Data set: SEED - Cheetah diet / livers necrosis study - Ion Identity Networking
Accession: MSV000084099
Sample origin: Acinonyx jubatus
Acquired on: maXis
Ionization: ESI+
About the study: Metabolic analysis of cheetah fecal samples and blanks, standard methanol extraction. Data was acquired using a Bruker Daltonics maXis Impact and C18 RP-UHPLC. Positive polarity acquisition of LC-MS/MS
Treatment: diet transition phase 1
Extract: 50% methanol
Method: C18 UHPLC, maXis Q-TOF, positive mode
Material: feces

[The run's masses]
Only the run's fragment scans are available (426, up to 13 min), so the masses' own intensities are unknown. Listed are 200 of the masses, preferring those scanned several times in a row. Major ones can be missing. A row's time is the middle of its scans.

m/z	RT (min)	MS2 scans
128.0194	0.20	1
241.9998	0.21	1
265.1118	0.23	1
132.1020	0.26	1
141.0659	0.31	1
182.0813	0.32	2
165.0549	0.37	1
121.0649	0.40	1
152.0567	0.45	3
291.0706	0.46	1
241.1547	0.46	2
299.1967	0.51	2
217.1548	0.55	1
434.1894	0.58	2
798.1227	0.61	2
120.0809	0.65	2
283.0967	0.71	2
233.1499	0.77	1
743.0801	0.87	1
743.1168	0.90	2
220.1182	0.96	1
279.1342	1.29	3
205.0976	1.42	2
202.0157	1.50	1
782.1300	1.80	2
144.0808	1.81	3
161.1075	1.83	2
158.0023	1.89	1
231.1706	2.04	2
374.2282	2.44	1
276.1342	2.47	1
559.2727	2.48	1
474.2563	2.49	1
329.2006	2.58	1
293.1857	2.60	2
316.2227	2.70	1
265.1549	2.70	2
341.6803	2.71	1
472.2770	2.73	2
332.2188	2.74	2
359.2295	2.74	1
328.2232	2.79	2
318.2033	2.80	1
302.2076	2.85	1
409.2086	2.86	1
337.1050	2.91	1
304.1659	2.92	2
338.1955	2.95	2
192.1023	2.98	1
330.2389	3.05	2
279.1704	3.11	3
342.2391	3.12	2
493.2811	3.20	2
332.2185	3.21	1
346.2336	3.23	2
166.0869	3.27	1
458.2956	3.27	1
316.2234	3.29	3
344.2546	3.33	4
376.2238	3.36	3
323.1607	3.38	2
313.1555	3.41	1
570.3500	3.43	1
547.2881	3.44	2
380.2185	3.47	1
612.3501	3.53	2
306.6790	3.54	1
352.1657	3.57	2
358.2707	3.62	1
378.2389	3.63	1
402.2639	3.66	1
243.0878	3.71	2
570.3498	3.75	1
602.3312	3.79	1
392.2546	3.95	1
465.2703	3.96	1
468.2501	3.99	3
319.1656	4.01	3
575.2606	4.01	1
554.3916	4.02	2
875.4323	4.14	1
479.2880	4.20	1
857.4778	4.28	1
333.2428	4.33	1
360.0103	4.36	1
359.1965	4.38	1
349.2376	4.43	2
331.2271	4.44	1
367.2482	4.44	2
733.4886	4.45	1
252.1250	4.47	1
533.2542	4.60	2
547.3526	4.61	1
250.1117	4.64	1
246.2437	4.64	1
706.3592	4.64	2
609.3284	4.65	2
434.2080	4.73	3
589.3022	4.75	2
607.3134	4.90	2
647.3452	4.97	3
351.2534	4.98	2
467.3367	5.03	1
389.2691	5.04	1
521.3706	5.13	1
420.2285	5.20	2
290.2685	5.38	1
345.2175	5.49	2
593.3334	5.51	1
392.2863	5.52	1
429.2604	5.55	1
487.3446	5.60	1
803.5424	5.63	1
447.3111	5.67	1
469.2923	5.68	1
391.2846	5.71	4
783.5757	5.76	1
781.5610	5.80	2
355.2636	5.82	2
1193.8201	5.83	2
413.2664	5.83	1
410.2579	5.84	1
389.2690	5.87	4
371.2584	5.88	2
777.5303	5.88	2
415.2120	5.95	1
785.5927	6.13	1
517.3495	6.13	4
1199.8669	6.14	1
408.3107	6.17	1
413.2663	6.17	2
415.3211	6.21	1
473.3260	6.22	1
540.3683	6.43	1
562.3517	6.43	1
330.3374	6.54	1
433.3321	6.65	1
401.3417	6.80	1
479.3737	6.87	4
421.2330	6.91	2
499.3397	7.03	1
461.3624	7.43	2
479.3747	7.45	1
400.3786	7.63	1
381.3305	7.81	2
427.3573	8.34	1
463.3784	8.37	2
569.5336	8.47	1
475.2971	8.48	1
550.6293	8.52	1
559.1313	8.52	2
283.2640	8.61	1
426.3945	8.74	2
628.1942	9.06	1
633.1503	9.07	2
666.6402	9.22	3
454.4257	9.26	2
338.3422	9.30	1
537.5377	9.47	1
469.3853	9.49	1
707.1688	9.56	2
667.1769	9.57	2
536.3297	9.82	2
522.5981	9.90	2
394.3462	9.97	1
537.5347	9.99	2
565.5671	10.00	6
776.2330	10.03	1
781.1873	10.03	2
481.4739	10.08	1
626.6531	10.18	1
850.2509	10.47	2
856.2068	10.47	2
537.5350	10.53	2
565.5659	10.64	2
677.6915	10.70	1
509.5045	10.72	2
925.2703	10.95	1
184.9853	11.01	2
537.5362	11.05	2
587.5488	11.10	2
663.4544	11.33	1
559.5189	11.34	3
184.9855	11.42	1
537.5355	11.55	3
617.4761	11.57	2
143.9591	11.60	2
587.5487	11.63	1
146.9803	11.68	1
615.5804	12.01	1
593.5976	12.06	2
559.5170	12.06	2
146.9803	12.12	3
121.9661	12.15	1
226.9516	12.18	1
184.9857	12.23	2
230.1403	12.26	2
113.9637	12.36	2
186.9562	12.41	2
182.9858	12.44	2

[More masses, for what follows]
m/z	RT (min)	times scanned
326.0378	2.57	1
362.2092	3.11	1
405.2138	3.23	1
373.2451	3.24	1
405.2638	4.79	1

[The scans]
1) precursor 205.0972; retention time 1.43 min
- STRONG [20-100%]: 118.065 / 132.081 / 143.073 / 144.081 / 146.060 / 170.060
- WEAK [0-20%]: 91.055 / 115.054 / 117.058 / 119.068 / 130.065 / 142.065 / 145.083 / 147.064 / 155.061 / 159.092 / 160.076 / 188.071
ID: Tryptophan, C11H12N2O2, [M+H]+, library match (level 2). SMILES C(N)(Cc1c[nH]c2ccccc12)C(=O)O Isomers are not excluded. (Organoheterocyclic compounds > Indoles and derivatives).
Assigned peaks:
  91.055 C7H7+
  115.054 C9H7+ (loss of C2H6N2O2)
  117.058 C8H7N+•
  118.065 C8H8N+ (loss of C3H5NO2)
  130.065 C9H8N+ indolylmethyl (quinolinium)
  132.081 C9H10N+ (loss of C2H3NO2)
  142.065 C10H8N+ (loss of CH5NO2)
  143.073 C10H9N+•
  144.081 C10H10N+ (loss of CH3NO2)
  146.060 C9H8NO+ (loss of C2H5NO)
  159.092 C10H11N2+ tryptophan immonium
  170.060 C11H8NO+ (loss of H2O + NH3)
  188.071 C11H10NO2+ (loss of NH3)

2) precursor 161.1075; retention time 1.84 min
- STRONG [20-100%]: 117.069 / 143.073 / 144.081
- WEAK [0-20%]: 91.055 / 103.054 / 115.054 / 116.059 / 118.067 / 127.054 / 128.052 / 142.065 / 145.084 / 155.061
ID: Likely Tryptamine, NCCc1c[nH]c2ccccc12 (C10H12N2, [M+H]+). Confidence 0.83. Likely class: Indoles and derivatives.
Possible structures for C10H12N2 [M+H]+ (probability):
  Tryptamine, NCCc1c[nH]c2ccccc12: 83%
  none of these: 17%
Assigned peaks:
  91.055 C7H7+ (loss of C3H6N2)
  115.054 C9H7+ (loss of CH6N2)
  143.073 C10H9N+•
  144.081 C10H10N+ (loss of NH3)

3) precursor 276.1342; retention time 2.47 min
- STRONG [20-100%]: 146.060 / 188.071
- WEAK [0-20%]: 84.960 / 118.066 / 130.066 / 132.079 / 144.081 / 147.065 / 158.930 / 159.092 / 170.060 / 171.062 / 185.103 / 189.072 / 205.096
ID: [M+H]+ of C14H17N3O3; probably Alanyl-tryptophan, CC(N)C(=O)NC(Cc1c[nH]c2ccccc12)C(=O)O or a near isomer. Confidence 0.71. Likely class: Carboxylic acids and derivatives.
Assigned peaks:
  144.081 C10H10N+
  146.060 C9H8NO+
  159.092 C10H11N2+
  170.060 C11H8NO+
  188.071 C11H10NO2+ (loss of C3H8N2O)

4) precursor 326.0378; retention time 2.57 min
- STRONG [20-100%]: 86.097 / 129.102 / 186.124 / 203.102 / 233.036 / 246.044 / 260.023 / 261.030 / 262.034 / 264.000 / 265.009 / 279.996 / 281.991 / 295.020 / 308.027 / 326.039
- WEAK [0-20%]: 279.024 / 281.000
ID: Likely Urothion, CSc1c(C(O)CO)sc2nc3nc(N)[nH]c(=O)c3nc12 (C11H11N5O3S2, [M+H]+).

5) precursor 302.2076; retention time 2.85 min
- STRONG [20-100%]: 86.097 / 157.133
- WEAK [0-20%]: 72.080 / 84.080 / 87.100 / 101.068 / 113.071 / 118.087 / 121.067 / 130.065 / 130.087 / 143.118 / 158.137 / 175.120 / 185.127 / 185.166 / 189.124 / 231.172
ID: [M+H]+ of C14H27N3O4; a weak lead is Ala-Ile-Val, CCC(C)C(NC(=O)C(C)N)C(=O)NC(C(=O)O)C(C)C or something close to it. Confidence 0.57.
Assigned peaks:
  86.097 C5H12N+
  143.118 C7H15N2O+
  157.133 C8H17N2O+
  189.124 C8H17N2O3+

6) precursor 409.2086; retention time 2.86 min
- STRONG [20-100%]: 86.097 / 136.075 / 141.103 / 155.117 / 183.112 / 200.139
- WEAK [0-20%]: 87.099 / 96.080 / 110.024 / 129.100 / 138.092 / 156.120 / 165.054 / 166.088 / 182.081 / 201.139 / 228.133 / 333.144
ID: [M+H]+ of C19H28N4O6; a weak lead is Asn-Leu-Tyr, CC(C)CC(NC(=O)C(N)CC(N)=O)C(=O)NC(Cc1ccc(O)cc1)C(=O)O or something close to it. Confidence 0.52. Likely class: Polypeptides.
Possible structures for C19H28N4O6 [M+H]+ (probability):
  Asn-Leu-Tyr, CC(C)CC(NC(=O)C(N)CC(N)=O)C(=O)NC(Cc1ccc(O)cc1)C(=O)O: 42%
  Asn-Ile-Tyr, CCC(C)C(NC(=O)C(N)CC(N)=O)C(=O)NC(Cc1ccc(O)cc1)C(=O)O: 10%
  none of these: 48%
Assigned peaks:
  86.097 C5H12N+
  110.024 C5H4NO2+
  136.075 C8H10NO+
  138.092 C8H12NO+
  141.103 C7H13N2O+
  155.117 C8H15N2O+
  165.054 C9H9O3+
  182.081 C9H12NO3+
  183.112 C9H15N2O2+
  200.139 C9H18N3O2+
  201.139 C13H17N2+
  333.144 C17H21N2O5+ (loss of C2H8N2O)

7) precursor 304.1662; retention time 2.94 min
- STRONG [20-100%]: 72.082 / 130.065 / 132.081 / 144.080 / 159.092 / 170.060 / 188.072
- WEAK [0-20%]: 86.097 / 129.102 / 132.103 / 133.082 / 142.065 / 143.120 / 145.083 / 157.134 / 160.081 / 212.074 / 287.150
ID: [M+H]+ of C16H21N3O3; a weak lead is tryptophylvaline, CC(C)C(NC(=O)C(N)Cc1c[nH]c2ccccc12)C(=O)O or something close to it. Confidence 0.69. Likely class: Carboxylic acids and derivatives.
Assigned peaks:
  72.082 C4H10N+
  86.097 C5H12N+
  129.102 C6H13N2O+
  130.065 C9H8N+
  132.081 C9H10N+
  132.103 C6H14NO2+
  142.065 C10H8N+
  157.134 C8H17N2O+
  159.092 C10H11N2+
  170.060 C11H8NO+
  188.072 C11H10NO2+

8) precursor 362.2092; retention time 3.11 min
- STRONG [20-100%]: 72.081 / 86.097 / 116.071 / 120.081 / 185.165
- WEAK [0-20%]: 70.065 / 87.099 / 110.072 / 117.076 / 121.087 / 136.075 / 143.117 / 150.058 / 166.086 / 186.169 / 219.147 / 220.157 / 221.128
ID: [M+H]+ of C19H27N3O4; a weak lead is Val-Phe-Pro, CC(C)C(N)C(=O)NC(Cc1ccccc1)C(=O)N1CCCC1C(=O)O or something close to it. Confidence 0.50. Likely class: Carboxylic acids and derivatives.
Possible structures for C19H27N3O4 [M+H]+ (probability):
  Val-Phe-Pro, CC(C)C(N)C(=O)NC(Cc1ccccc1)C(=O)N1CCCC1C(=O)O: 43%
  none of these: 57%
Assigned peaks:
  70.065 C4H8N+
  72.081 C4H10N+
  86.097 C5H12N+
  116.071 C5H10NO2+
  120.081 C8H10N+
  136.075 C8H10NO+
  166.086 C9H12NO2+
  185.165 C10H21N2O+
  221.128 C12H17N2O2+

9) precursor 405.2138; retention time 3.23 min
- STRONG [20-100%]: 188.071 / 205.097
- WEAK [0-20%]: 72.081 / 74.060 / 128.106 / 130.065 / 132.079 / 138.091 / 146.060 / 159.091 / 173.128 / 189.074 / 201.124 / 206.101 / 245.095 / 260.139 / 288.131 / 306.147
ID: [M+H]+ of C20H28N4O5; probably CC(C)C(N)C(=O)NC(C(=O)NC(Cc1c[nH]c2ccccc12)C(=O)O)C(C)O or a near isomer. Confidence 0.73. Likely class: Polypeptides.
Assigned peaks:
  72.081 C4H10N+
  128.106 C7H14NO+
  130.065 C9H8N+
  138.091 C8H12NO+
  146.060 C9H8NO+
  159.091 C10H11N2+
  173.128 C8H17N2O2+
  188.071 C11H10NO2+
  201.124 C9H17N2O3+
  205.097 C11H13N2O2+
  260.139 C14H18N3O2+
  306.147 C17H22O5+•

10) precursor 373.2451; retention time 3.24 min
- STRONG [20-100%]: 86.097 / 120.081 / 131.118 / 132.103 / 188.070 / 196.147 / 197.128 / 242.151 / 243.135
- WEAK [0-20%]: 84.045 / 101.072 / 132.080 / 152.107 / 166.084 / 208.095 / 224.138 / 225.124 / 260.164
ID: [M+H]+ of C17H32N4O5; a weak lead is Gln-Leu-Ile, CCC(C)C(NC(=O)C(CC(C)C)NC(=O)C(N)CCC(N)=O)C(=O)O or something close to it. Confidence 0.51.
Assigned peaks:
  84.045 C4H6NO+
  86.097 C5H12N+
  101.072 C4H9N2O+
  120.081 C8H10N+
  131.118 C6H15N2O+
  152.107 C9H14NO+
  188.070 C11H10NO2+
  197.128 C10H17N2O2+
  225.124 C11H17N2O3+
  242.151 C11H20N3O3+

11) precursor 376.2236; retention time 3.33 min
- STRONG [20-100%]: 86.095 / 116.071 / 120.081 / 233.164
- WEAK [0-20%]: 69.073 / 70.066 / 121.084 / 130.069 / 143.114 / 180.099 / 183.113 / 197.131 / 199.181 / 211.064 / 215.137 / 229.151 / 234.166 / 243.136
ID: [M+H]+ of C20H29N3O4; a weak lead is Leu-Phe-Pro, CC(C)CC(N)C(=O)NC(Cc1ccccc1)C(=O)N1CCCC1C(=O)O or something close to it. Confidence 0.52.
Possible structures for C20H29N3O4 [M+H]+ (probability):
  Leu-Phe-Pro, CC(C)CC(N)C(=O)NC(Cc1ccccc1)C(=O)N1CCCC1C(=O)O: 25%
  Ile-Phe-Pro, CCC(C)C(N)C(=O)NC(Cc1ccccc1)C(=O)N1CCCC1C(=O)O: 9%
  Phe-Leu-Pro, CC(C)CC(NC(=O)C(N)Cc1ccccc1)C(=O)N1CCCC1C(=O)O: 4%
  Phe-Ile-Pro, CCC(C)C(NC(=O)C(N)Cc1ccccc1)C(=O)N1CCCC1C(=O)O: 4%
  none of these: 58%
Assigned peaks:
  70.066 C4H8N+
  116.071 C5H10NO2+
  120.081 C8H10N+
  183.113 C9H15N2O2+
  233.164 C14H21N2O+

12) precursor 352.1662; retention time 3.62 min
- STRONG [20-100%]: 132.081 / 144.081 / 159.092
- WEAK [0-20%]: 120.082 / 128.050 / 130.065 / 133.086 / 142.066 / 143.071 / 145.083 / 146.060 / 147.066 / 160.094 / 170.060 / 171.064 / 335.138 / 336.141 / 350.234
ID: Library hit: Trp-Phe; C20H21N3O3; [M+H]+; NC(Cc1c[nH]c2ccccc12)C(=O)NC(Cc1ccccc1)C(=O)O.
Assigned peaks:
  120.082 C8H10N+ phenylalanine immonium
  130.065 C9H8N+ indolylmethyl (quinolinium)
  132.081 C9H10N+
  144.081 C10H10N+
  146.060 C9H8NO+
  159.092 C10H11N2+ tryptophan immonium
  170.060 C11H8NO+

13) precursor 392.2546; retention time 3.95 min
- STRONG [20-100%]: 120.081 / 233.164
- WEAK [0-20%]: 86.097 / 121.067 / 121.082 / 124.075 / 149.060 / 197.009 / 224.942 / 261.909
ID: [M+H]+ of C21H33N3O4; a weak lead is Phe-Leu-Ile, CCC(C)C(NC(=O)C(CC(C)C)NC(=O)C(N)Cc1ccccc1)C(=O)O or something close to it. Confidence 0.52. Likely class: Polypeptides.
Assigned peaks:
  86.097 C5H12N+
  120.081 C8H10N+
  124.075 C7H10NO+
  149.060 C9H9O2+
  233.164 C14H21N2O+

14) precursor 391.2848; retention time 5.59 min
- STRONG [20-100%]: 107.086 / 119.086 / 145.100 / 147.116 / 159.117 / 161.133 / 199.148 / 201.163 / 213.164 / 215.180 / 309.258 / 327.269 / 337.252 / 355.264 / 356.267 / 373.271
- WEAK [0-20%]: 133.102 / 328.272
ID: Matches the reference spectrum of 12-Ketolithocholic acid. Formula C24H38O4, ion [M+H]+, structure C12(C)CCC(O)CC1CCC1C2CC(=O)C2(C)C(C(C)CCC(=O)O)CCC12. Isomers are not excluded.
Assigned peaks:
  107.086 C8H11+
  119.086 C9H11+
  133.102 C10H13+
  145.100 C11H13+
  147.116 C11H15+
  159.117 C12H15+
  161.133 C12H17+
  199.148 C15H19+
  213.164 C16H21+
  215.180 C16H23+
  309.258 C23H33+
  327.269 C23H35O+ (loss of CH2O2 + H2O)
  337.252 C24H33O+ (loss of 3 H2O)
  355.264 C24H35O2+ (loss of 2 H2O)

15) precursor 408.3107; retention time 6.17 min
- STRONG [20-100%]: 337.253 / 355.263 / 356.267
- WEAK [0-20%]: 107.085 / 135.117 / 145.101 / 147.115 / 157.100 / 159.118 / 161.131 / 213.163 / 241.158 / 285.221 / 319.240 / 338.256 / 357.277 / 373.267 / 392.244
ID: [M+NH4]+ of C24H38O4; a weak lead is 7alpha-hydroxy-3-oxo-5beta-cholan-24-oate, CC(CCC(=O)O)C1CCC2C3C(O)CC4CC(=O)CCC4(C)C3CCC12C or something close to it. Confidence 0.64. Likely class: Steroids and steroid derivatives. This scan alone may not settle the call.
Assigned peaks:
  107.085 C8H11+
  135.117 C10H15+
  145.101 C11H13+
  157.100 C12H13+
  159.118 C12H15+
  337.253 C24H33O+
  355.263 C24H35O2+ (loss of 2 H2O + NH3)

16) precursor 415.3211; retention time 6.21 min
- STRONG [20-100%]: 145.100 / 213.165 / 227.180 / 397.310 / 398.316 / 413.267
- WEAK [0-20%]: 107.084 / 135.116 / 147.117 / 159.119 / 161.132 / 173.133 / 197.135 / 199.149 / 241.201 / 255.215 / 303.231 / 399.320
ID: [M+H-2H2O]+ of C27H46O5; probably trihydroxycholestanoic acid, CC(CCCC(C)C1CCC2C3C(O)CC4CC(O)CCC4(C)C3CC(O)C12C)C(=O)O or a near isomer. Confidence 0.80. Likely class: Steroids and steroid derivatives.
Possible structures for C27H46O5 [M+H-2H2O]+ (probability):
  trihydroxycholestanoic acid, CC(CCCC(C)C1CCC2C3C(O)CC4CC(O)CCC4(C)C3CC(O)C12C)C(=O)O: 20%
  CC(CCCC(C)C1CC(O)C2C3C(O)CC4CC(O)CCC4(C)C3CCC12C)C(=O)O: 6%
  CCC1C(O)C2C(CC(O)C3(C)C(C(C)CC(C)C(=O)O)CCC23)C2(C)CCC(O)CC12: 4%
  none of these: 70%
Assigned peaks:
  147.117 C11H15+
  161.132 C12H17+
  173.133 C13H17+
  199.149 C15H19+
  213.165 C16H21+
  227.180 C17H23+
  303.231 C20H31O2+
  397.310 C27H41O2+ (loss of H2O)

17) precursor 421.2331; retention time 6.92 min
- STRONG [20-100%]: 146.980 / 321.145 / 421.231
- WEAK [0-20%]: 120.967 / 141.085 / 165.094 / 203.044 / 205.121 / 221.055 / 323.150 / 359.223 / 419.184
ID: Tri(butoxyethyl)phosphate, C18H39O7P, [M+Na]+, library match (level 2). SMILES CCCCOCCOP(=O)(OCCOCCCC)OCCOCCCC. Belongs to Organic acids and derivatives / Organic phosphoric acids and derivatives.
Assigned peaks:
  203.044 C6H13NaO4P+
  221.055 C6H15NaO5P+
  321.145 C12H27NaO6P+
  421.231 C18H39NaO7P+ (precursor)

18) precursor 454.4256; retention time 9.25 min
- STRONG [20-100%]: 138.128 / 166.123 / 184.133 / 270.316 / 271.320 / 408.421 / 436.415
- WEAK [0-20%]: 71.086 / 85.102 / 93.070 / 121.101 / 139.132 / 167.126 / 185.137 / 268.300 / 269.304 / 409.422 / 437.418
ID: [M+H]+ of C28H55NO3; a weak lead is 10-(octadecylamino)-10-oxodecanoic acid, CCCCCCCCCCCCCCCCCCNC(=O)CCCCCCCCC(=O)O or something close to it. Confidence 0.69. Likely class: Fatty Acyls.
Assigned peaks:
  71.086 C5H11+
  85.102 C6H13+
  93.070 C7H9+
  121.101 C9H13+
  138.128 C9H16N+
  166.123 C10H16NO+
  184.133 C10H18NO2+
  268.300 C18H38N+
  270.316 C18H40N+
  408.421 C27H54NO+ (loss of CH2O2)
  436.415 C28H54NO2+ (loss of H2O)

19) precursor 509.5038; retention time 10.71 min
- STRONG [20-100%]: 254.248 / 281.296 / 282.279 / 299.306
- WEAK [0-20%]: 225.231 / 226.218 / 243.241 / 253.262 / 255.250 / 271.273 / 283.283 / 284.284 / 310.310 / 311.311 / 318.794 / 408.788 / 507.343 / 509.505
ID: [M+H]+ of C32H64N2O2; a weak lead is N-[2-(tetradecanoylamino)ethyl]hexadecanamide, CCCCCCCCCCCCCCCC(=O)NCCNC(=O)CCCCCCCCCCCCC or something close to it. Confidence 0.50.
Assigned peaks:
  254.248 C16H32NO+
  281.296 C18H37N2+
  282.279 C18H36NO+
  299.306 C18H39N2O+
  310.310 C20H40NO+
  509.505 C32H65N2O2+ (precursor)

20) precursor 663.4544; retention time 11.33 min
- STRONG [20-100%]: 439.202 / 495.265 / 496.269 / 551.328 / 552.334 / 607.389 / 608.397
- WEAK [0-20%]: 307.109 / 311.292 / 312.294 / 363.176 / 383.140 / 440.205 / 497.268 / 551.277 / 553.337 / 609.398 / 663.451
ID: [M+H]+ of Tris(2,4-di-tert-butylphenyl)phosphate (C42H63O4P); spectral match. CC(C)(C)c1ccc(OP(=O)(Oc2ccc(C(C)(C)C)cc2C(C)(C)C)Oc2ccc(C(C)(C)C)cc2C(C)(C)C)c(C(C)(C)C)c1. (Organic acids and derivatives / Organic phosphoric acids and derivatives).
Assigned peaks:
  495.265 C30H40O4P+
  551.328 C34H48O4P+
  663.451 C42H64O4P+ (precursor)

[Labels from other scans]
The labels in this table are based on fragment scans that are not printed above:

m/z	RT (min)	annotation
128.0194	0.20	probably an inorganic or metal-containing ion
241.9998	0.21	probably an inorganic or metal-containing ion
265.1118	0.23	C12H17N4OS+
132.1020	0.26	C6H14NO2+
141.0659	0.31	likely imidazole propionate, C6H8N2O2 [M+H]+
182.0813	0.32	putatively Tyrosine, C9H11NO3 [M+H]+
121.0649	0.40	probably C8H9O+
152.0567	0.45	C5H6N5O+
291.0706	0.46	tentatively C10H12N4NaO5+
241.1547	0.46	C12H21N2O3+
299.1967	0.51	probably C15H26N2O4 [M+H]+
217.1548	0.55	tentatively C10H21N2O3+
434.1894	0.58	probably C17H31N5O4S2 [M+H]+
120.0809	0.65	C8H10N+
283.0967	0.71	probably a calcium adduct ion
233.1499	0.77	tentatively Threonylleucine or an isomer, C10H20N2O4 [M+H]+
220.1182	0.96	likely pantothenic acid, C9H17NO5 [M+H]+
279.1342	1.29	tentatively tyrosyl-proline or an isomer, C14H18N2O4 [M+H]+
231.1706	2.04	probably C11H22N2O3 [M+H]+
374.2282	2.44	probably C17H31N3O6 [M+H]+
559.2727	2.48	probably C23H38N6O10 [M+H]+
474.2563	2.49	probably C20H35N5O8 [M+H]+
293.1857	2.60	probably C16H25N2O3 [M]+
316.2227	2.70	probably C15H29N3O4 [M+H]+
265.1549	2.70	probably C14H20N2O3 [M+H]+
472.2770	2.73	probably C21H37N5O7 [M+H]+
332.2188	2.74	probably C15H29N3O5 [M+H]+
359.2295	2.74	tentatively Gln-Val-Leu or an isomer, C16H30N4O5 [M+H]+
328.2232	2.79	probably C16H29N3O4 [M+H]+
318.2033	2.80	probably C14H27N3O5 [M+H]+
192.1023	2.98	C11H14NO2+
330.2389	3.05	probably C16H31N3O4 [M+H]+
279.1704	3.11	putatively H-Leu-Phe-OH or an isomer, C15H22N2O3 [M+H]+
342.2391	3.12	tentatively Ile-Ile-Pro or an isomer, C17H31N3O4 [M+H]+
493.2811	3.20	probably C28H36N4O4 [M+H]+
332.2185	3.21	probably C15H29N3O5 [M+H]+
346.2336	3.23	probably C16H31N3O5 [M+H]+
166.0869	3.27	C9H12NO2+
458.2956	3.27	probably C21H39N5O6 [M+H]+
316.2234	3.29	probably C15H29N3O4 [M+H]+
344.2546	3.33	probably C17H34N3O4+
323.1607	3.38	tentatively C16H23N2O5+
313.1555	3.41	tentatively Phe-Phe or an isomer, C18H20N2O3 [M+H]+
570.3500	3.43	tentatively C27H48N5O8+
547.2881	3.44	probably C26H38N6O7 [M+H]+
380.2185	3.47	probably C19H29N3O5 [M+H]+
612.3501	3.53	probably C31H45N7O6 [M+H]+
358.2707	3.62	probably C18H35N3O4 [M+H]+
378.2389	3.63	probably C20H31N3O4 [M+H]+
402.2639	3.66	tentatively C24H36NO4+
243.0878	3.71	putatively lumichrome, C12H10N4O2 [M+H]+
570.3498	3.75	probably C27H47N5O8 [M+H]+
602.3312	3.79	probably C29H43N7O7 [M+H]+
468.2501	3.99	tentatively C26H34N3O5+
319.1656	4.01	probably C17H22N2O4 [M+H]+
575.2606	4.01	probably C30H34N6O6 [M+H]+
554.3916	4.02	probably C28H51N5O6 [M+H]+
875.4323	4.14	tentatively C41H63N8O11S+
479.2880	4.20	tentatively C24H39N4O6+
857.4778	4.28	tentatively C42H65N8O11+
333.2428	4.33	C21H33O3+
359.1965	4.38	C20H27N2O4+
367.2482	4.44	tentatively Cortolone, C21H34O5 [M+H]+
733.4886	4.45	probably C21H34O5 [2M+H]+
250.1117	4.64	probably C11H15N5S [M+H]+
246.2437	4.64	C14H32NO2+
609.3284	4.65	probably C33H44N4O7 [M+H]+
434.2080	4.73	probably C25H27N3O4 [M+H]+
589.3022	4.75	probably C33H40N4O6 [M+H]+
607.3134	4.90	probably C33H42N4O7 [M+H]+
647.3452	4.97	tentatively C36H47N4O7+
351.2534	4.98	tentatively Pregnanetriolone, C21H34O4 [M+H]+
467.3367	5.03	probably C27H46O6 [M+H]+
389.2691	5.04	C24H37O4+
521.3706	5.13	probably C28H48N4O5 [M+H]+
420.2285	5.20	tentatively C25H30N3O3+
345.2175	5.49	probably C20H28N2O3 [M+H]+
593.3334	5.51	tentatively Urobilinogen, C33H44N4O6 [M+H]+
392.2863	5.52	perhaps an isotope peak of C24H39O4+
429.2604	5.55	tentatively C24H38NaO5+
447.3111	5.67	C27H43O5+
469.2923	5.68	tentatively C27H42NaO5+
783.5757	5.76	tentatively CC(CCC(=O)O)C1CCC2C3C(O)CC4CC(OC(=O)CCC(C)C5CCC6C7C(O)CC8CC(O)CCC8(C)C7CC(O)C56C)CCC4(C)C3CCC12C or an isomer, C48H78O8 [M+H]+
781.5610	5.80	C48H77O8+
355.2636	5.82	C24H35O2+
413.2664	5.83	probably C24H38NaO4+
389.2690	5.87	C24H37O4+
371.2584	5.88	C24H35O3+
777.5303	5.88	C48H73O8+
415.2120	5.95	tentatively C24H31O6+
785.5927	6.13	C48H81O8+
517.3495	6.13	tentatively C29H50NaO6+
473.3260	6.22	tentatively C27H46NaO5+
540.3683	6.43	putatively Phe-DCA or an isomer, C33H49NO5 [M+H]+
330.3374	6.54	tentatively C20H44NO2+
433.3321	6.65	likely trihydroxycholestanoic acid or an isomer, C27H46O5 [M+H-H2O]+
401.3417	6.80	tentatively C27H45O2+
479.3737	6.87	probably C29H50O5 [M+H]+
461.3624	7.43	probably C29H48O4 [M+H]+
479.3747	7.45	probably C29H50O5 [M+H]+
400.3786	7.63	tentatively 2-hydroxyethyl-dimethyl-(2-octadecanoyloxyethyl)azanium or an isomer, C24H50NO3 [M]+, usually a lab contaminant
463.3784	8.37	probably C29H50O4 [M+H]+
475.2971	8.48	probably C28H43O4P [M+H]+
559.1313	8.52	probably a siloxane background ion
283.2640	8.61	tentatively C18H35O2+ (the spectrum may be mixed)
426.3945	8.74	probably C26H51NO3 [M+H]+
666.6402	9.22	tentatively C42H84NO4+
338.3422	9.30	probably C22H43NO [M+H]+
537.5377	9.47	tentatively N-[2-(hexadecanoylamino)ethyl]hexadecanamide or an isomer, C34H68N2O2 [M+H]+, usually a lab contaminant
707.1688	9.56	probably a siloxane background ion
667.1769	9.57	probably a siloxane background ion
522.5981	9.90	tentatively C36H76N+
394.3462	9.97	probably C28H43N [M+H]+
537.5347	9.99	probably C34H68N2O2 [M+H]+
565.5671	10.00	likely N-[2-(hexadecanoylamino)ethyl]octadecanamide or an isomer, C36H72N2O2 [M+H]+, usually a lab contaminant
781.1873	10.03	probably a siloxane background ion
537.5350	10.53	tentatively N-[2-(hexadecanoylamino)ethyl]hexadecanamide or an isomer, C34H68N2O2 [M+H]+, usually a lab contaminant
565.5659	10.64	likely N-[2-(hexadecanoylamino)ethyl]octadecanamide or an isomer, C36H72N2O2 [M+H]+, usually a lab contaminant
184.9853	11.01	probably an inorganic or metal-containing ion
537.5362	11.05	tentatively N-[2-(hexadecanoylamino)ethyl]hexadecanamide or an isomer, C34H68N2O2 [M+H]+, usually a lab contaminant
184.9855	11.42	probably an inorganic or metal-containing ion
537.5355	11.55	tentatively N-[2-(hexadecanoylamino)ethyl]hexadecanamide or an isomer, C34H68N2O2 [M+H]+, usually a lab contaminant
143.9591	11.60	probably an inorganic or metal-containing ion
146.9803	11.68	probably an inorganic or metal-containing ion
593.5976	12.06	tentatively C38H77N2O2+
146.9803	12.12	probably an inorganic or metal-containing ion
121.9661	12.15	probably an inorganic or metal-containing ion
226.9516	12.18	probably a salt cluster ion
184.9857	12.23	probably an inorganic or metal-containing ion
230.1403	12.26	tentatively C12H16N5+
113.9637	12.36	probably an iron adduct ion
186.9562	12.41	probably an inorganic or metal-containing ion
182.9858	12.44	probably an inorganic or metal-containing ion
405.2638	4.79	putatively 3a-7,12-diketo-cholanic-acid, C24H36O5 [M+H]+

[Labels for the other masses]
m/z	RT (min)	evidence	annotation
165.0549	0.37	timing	probably [M+H-NH3]+ of the molecule that gives 182.0813 (putatively Tyrosine)
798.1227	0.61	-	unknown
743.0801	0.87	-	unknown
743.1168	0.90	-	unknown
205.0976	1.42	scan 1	putatively Tryptophan, C11H12N2O2 [M+H]+
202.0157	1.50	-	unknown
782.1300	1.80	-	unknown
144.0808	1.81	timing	probably [M+H-NH3]+ of the molecule that gives 161.1075 (likely Tryptamine)
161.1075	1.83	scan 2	likely Tryptamine, C10H12N2 [M+H]+
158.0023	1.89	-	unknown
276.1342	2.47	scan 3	likely Alanyl-tryptophan or an isomer, C14H17N3O3 [M+H]+
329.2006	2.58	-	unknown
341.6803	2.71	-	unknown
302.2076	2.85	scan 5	tentatively Ala-Ile-Val or an isomer, C14H27N3O4 [M+H]+
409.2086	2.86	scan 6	tentatively Asn-Leu-Tyr or an isomer, C19H28N4O6 [M+H]+
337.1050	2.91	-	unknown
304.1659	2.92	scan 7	tentatively tryptophylvaline or an isomer, C16H21N3O3 [M+H]+
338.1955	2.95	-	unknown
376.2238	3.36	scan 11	tentatively Leu-Phe-Pro or an isomer, C20H29N3O4 [M+H]+
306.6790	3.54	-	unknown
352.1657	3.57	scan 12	putatively Trp-Phe, C20H21N3O3 [M+H]+
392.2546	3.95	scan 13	tentatively Phe-Leu-Ile or an isomer, C21H33N3O4 [M+H]+
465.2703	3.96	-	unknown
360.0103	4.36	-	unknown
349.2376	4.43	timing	probably [M+H-H2O]+ of the molecule that gives 367.2482 (tentatively Cortolone)
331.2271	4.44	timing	probably [M+H-2H2O]+ of the molecule that gives 367.2482 (tentatively Cortolone)
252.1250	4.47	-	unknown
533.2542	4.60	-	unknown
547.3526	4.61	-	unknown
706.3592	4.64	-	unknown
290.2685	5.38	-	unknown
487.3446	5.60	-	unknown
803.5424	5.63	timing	probably [2M+Na]+ of the molecule that gives 391.2846 (putatively 12-Ketolithocholic acid)
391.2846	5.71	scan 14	putatively 12-Ketolithocholic acid, C24H38O4 [M+H]+
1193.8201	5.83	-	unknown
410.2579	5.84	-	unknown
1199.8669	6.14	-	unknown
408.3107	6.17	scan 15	tentatively 7alpha-hydroxy-3-oxo-5beta-cholan-24-oate or an isomer, C24H38O4 [M+NH4]+
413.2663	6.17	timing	probably [M+Na]+ of the molecule that gives 408.3107 (tentatively 7alpha-hydroxy-3-oxo-5beta-cholan-24-oate or an isomer)
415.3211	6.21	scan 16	likely trihydroxycholestanoic acid or an isomer, C27H46O5 [M+H-2H2O]+
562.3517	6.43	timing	probably [M+Na]+ of the molecule that gives 540.3683 (putatively Phe-DCA or an isomer)
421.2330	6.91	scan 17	putatively Tri(butoxyethyl)phosphate, C18H39O7P [M+Na]+, usually a lab contaminant
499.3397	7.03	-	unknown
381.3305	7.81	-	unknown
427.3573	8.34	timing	probably [M+H-2H2O]+ of the molecule that gives 463.3784 (C29H50O4)
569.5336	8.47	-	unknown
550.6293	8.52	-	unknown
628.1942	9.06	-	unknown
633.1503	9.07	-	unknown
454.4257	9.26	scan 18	tentatively 10-(octadecylamino)-10-oxodecanoic acid or an isomer, C28H55NO3 [M+H]+, usually a lab contaminant
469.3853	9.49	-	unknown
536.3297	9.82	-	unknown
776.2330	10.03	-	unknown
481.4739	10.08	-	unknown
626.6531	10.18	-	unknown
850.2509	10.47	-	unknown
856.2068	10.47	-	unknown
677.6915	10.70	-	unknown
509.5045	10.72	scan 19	tentatively N-[2-(tetradecanoylamino)ethyl]hexadecanamide or an isomer, C32H64N2O2 [M+H]+, usually a lab contaminant
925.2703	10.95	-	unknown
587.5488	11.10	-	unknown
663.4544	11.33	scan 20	putatively Tris(2,4-di-tert-butylphenyl)phosphate, C42H63O4P [M+H]+, usually a lab contaminant
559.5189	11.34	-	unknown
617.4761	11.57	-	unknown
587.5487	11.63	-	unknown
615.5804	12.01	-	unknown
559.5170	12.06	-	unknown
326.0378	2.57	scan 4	likely Urothion, C11H11N5O3S2 [M+H]+
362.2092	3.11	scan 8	tentatively Val-Phe-Pro or an isomer, C19H27N3O4 [M+H]+
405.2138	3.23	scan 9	likely CC(C)C(N)C(=O)NC(C(=O)NC(Cc1c[nH]c2ccccc12)C(=O)O)C(C)O or an isomer, C20H28N4O5 [M+H]+
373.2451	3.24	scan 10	tentatively Gln-Leu-Ile or an isomer, C17H32N4O5 [M+H]+

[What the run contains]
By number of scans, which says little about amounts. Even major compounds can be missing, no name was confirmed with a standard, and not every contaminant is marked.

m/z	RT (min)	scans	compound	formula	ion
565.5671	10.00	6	likely N-[2-(hexadecanoylamino)ethyl]octadecanamide or an isomer, usually a lab contaminant	C36H72N2O2	[M+H]+
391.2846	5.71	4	putatively 12-Ketolithocholic acid	C24H38O4	[M+H]+
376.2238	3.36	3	tentatively Leu-Phe-Pro or an isomer	C20H29N3O4	[M+H]+
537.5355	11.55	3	tentatively N-[2-(hexadecanoylamino)ethyl]hexadecanamide or an isomer, usually a lab contaminant	C34H68N2O2	[M+H]+
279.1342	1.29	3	tentatively tyrosyl-proline or an isomer	C14H18N2O4	[M+H]+
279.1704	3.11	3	putatively H-Leu-Phe-OH or an isomer	C15H22N2O3	[M+H]+
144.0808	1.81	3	likely Tryptamine	C10H12N2	probably [M+H-NH3]+
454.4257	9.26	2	tentatively 10-(octadecylamino)-10-oxodecanoic acid or an isomer, usually a lab contaminant	C28H55NO3	[M+H]+
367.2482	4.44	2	tentatively Cortolone	C21H34O5	[M+H]+
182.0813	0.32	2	putatively Tyrosine	C9H11NO3	[M+H]+
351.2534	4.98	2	tentatively Pregnanetriolone	C21H34O4	[M+H]+
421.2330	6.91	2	putatively Tri(butoxyethyl)phosphate, usually a lab contaminant	C18H39O7P	[M+Na]+
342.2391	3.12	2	tentatively Ile-Ile-Pro or an isomer	C17H31N3O4	[M+H]+
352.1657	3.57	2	putatively Trp-Phe	C20H21N3O3	[M+H]+
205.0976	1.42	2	putatively Tryptophan	C11H12N2O2	[M+H]+
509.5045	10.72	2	tentatively N-[2-(tetradecanoylamino)ethyl]hexadecanamide or an isomer, usually a lab contaminant	C32H64N2O2	[M+H]+
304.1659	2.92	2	tentatively tryptophylvaline or an isomer	C16H21N3O3	[M+H]+
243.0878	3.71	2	putatively lumichrome	C12H10N4O2	[M+H]+
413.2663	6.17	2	tentatively 7alpha-hydroxy-3-oxo-5beta-cholan-24-oate or an isomer	C24H38O4	probably [M+Na]+
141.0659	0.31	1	likely imidazole propionate	C6H8N2O2	[M+H]+
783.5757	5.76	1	tentatively CC(CCC(=O)O)C1CCC2C3C(O)CC4CC(OC(=O)CCC(C)C5CCC6C7C(O)CC8CC(O)CCC8(C)C7CC(O)C56C)CCC4(C)C3CCC12C or an isomer	C48H78O8	[M+H]+
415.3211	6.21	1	likely trihydroxycholestanoic acid or an isomer	C27H46O5	[M+H-2H2O]+
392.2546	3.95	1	tentatively Phe-Leu-Ile or an isomer	C21H33N3O4	[M+H]+
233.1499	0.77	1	tentatively Threonylleucine or an isomer	C10H20N2O4	[M+H]+
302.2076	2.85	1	tentatively Ala-Ile-Val or an isomer	C14H27N3O4	[M+H]+
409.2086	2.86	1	tentatively Asn-Leu-Tyr or an isomer	C19H28N4O6	[M+H]+
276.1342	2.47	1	likely Alanyl-tryptophan or an isomer	C14H17N3O3	[M+H]+
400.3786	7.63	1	tentatively 2-hydroxyethyl-dimethyl-(2-octadecanoyloxyethyl)azanium or an isomer, usually a lab contaminant	C24H50NO3	[M]+
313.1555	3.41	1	tentatively Phe-Phe or an isomer	C18H20N2O3	[M+H]+
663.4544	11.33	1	putatively Tris(2,4-di-tert-butylphenyl)phosphate, usually a lab contaminant	C42H63O4P	[M+H]+
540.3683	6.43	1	putatively Phe-DCA or an isomer	C33H49NO5	[M+H]+
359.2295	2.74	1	tentatively Gln-Val-Leu or an isomer	C16H30N4O5	[M+H]+
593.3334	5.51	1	tentatively Urobilinogen	C33H44N4O6	[M+H]+
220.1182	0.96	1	likely pantothenic acid	C9H17NO5	[M+H]+
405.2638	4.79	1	putatively 3a-7,12-diketo-cholanic-acid	C24H36O5	[M+H]+
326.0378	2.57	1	likely Urothion	C11H11N5O3S2	[M+H]+
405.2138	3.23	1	likely CC(C)C(N)C(=O)NC(C(=O)NC(Cc1c[nH]c2ccccc12)C(=O)O)C(C)O or an isomer	C20H28N4O5	[M+H]+
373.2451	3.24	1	tentatively Gln-Leu-Ile or an isomer	C17H32N4O5	[M+H]+
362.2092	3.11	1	tentatively Val-Phe-Pro or an isomer	C19H27N3O4	[M+H]+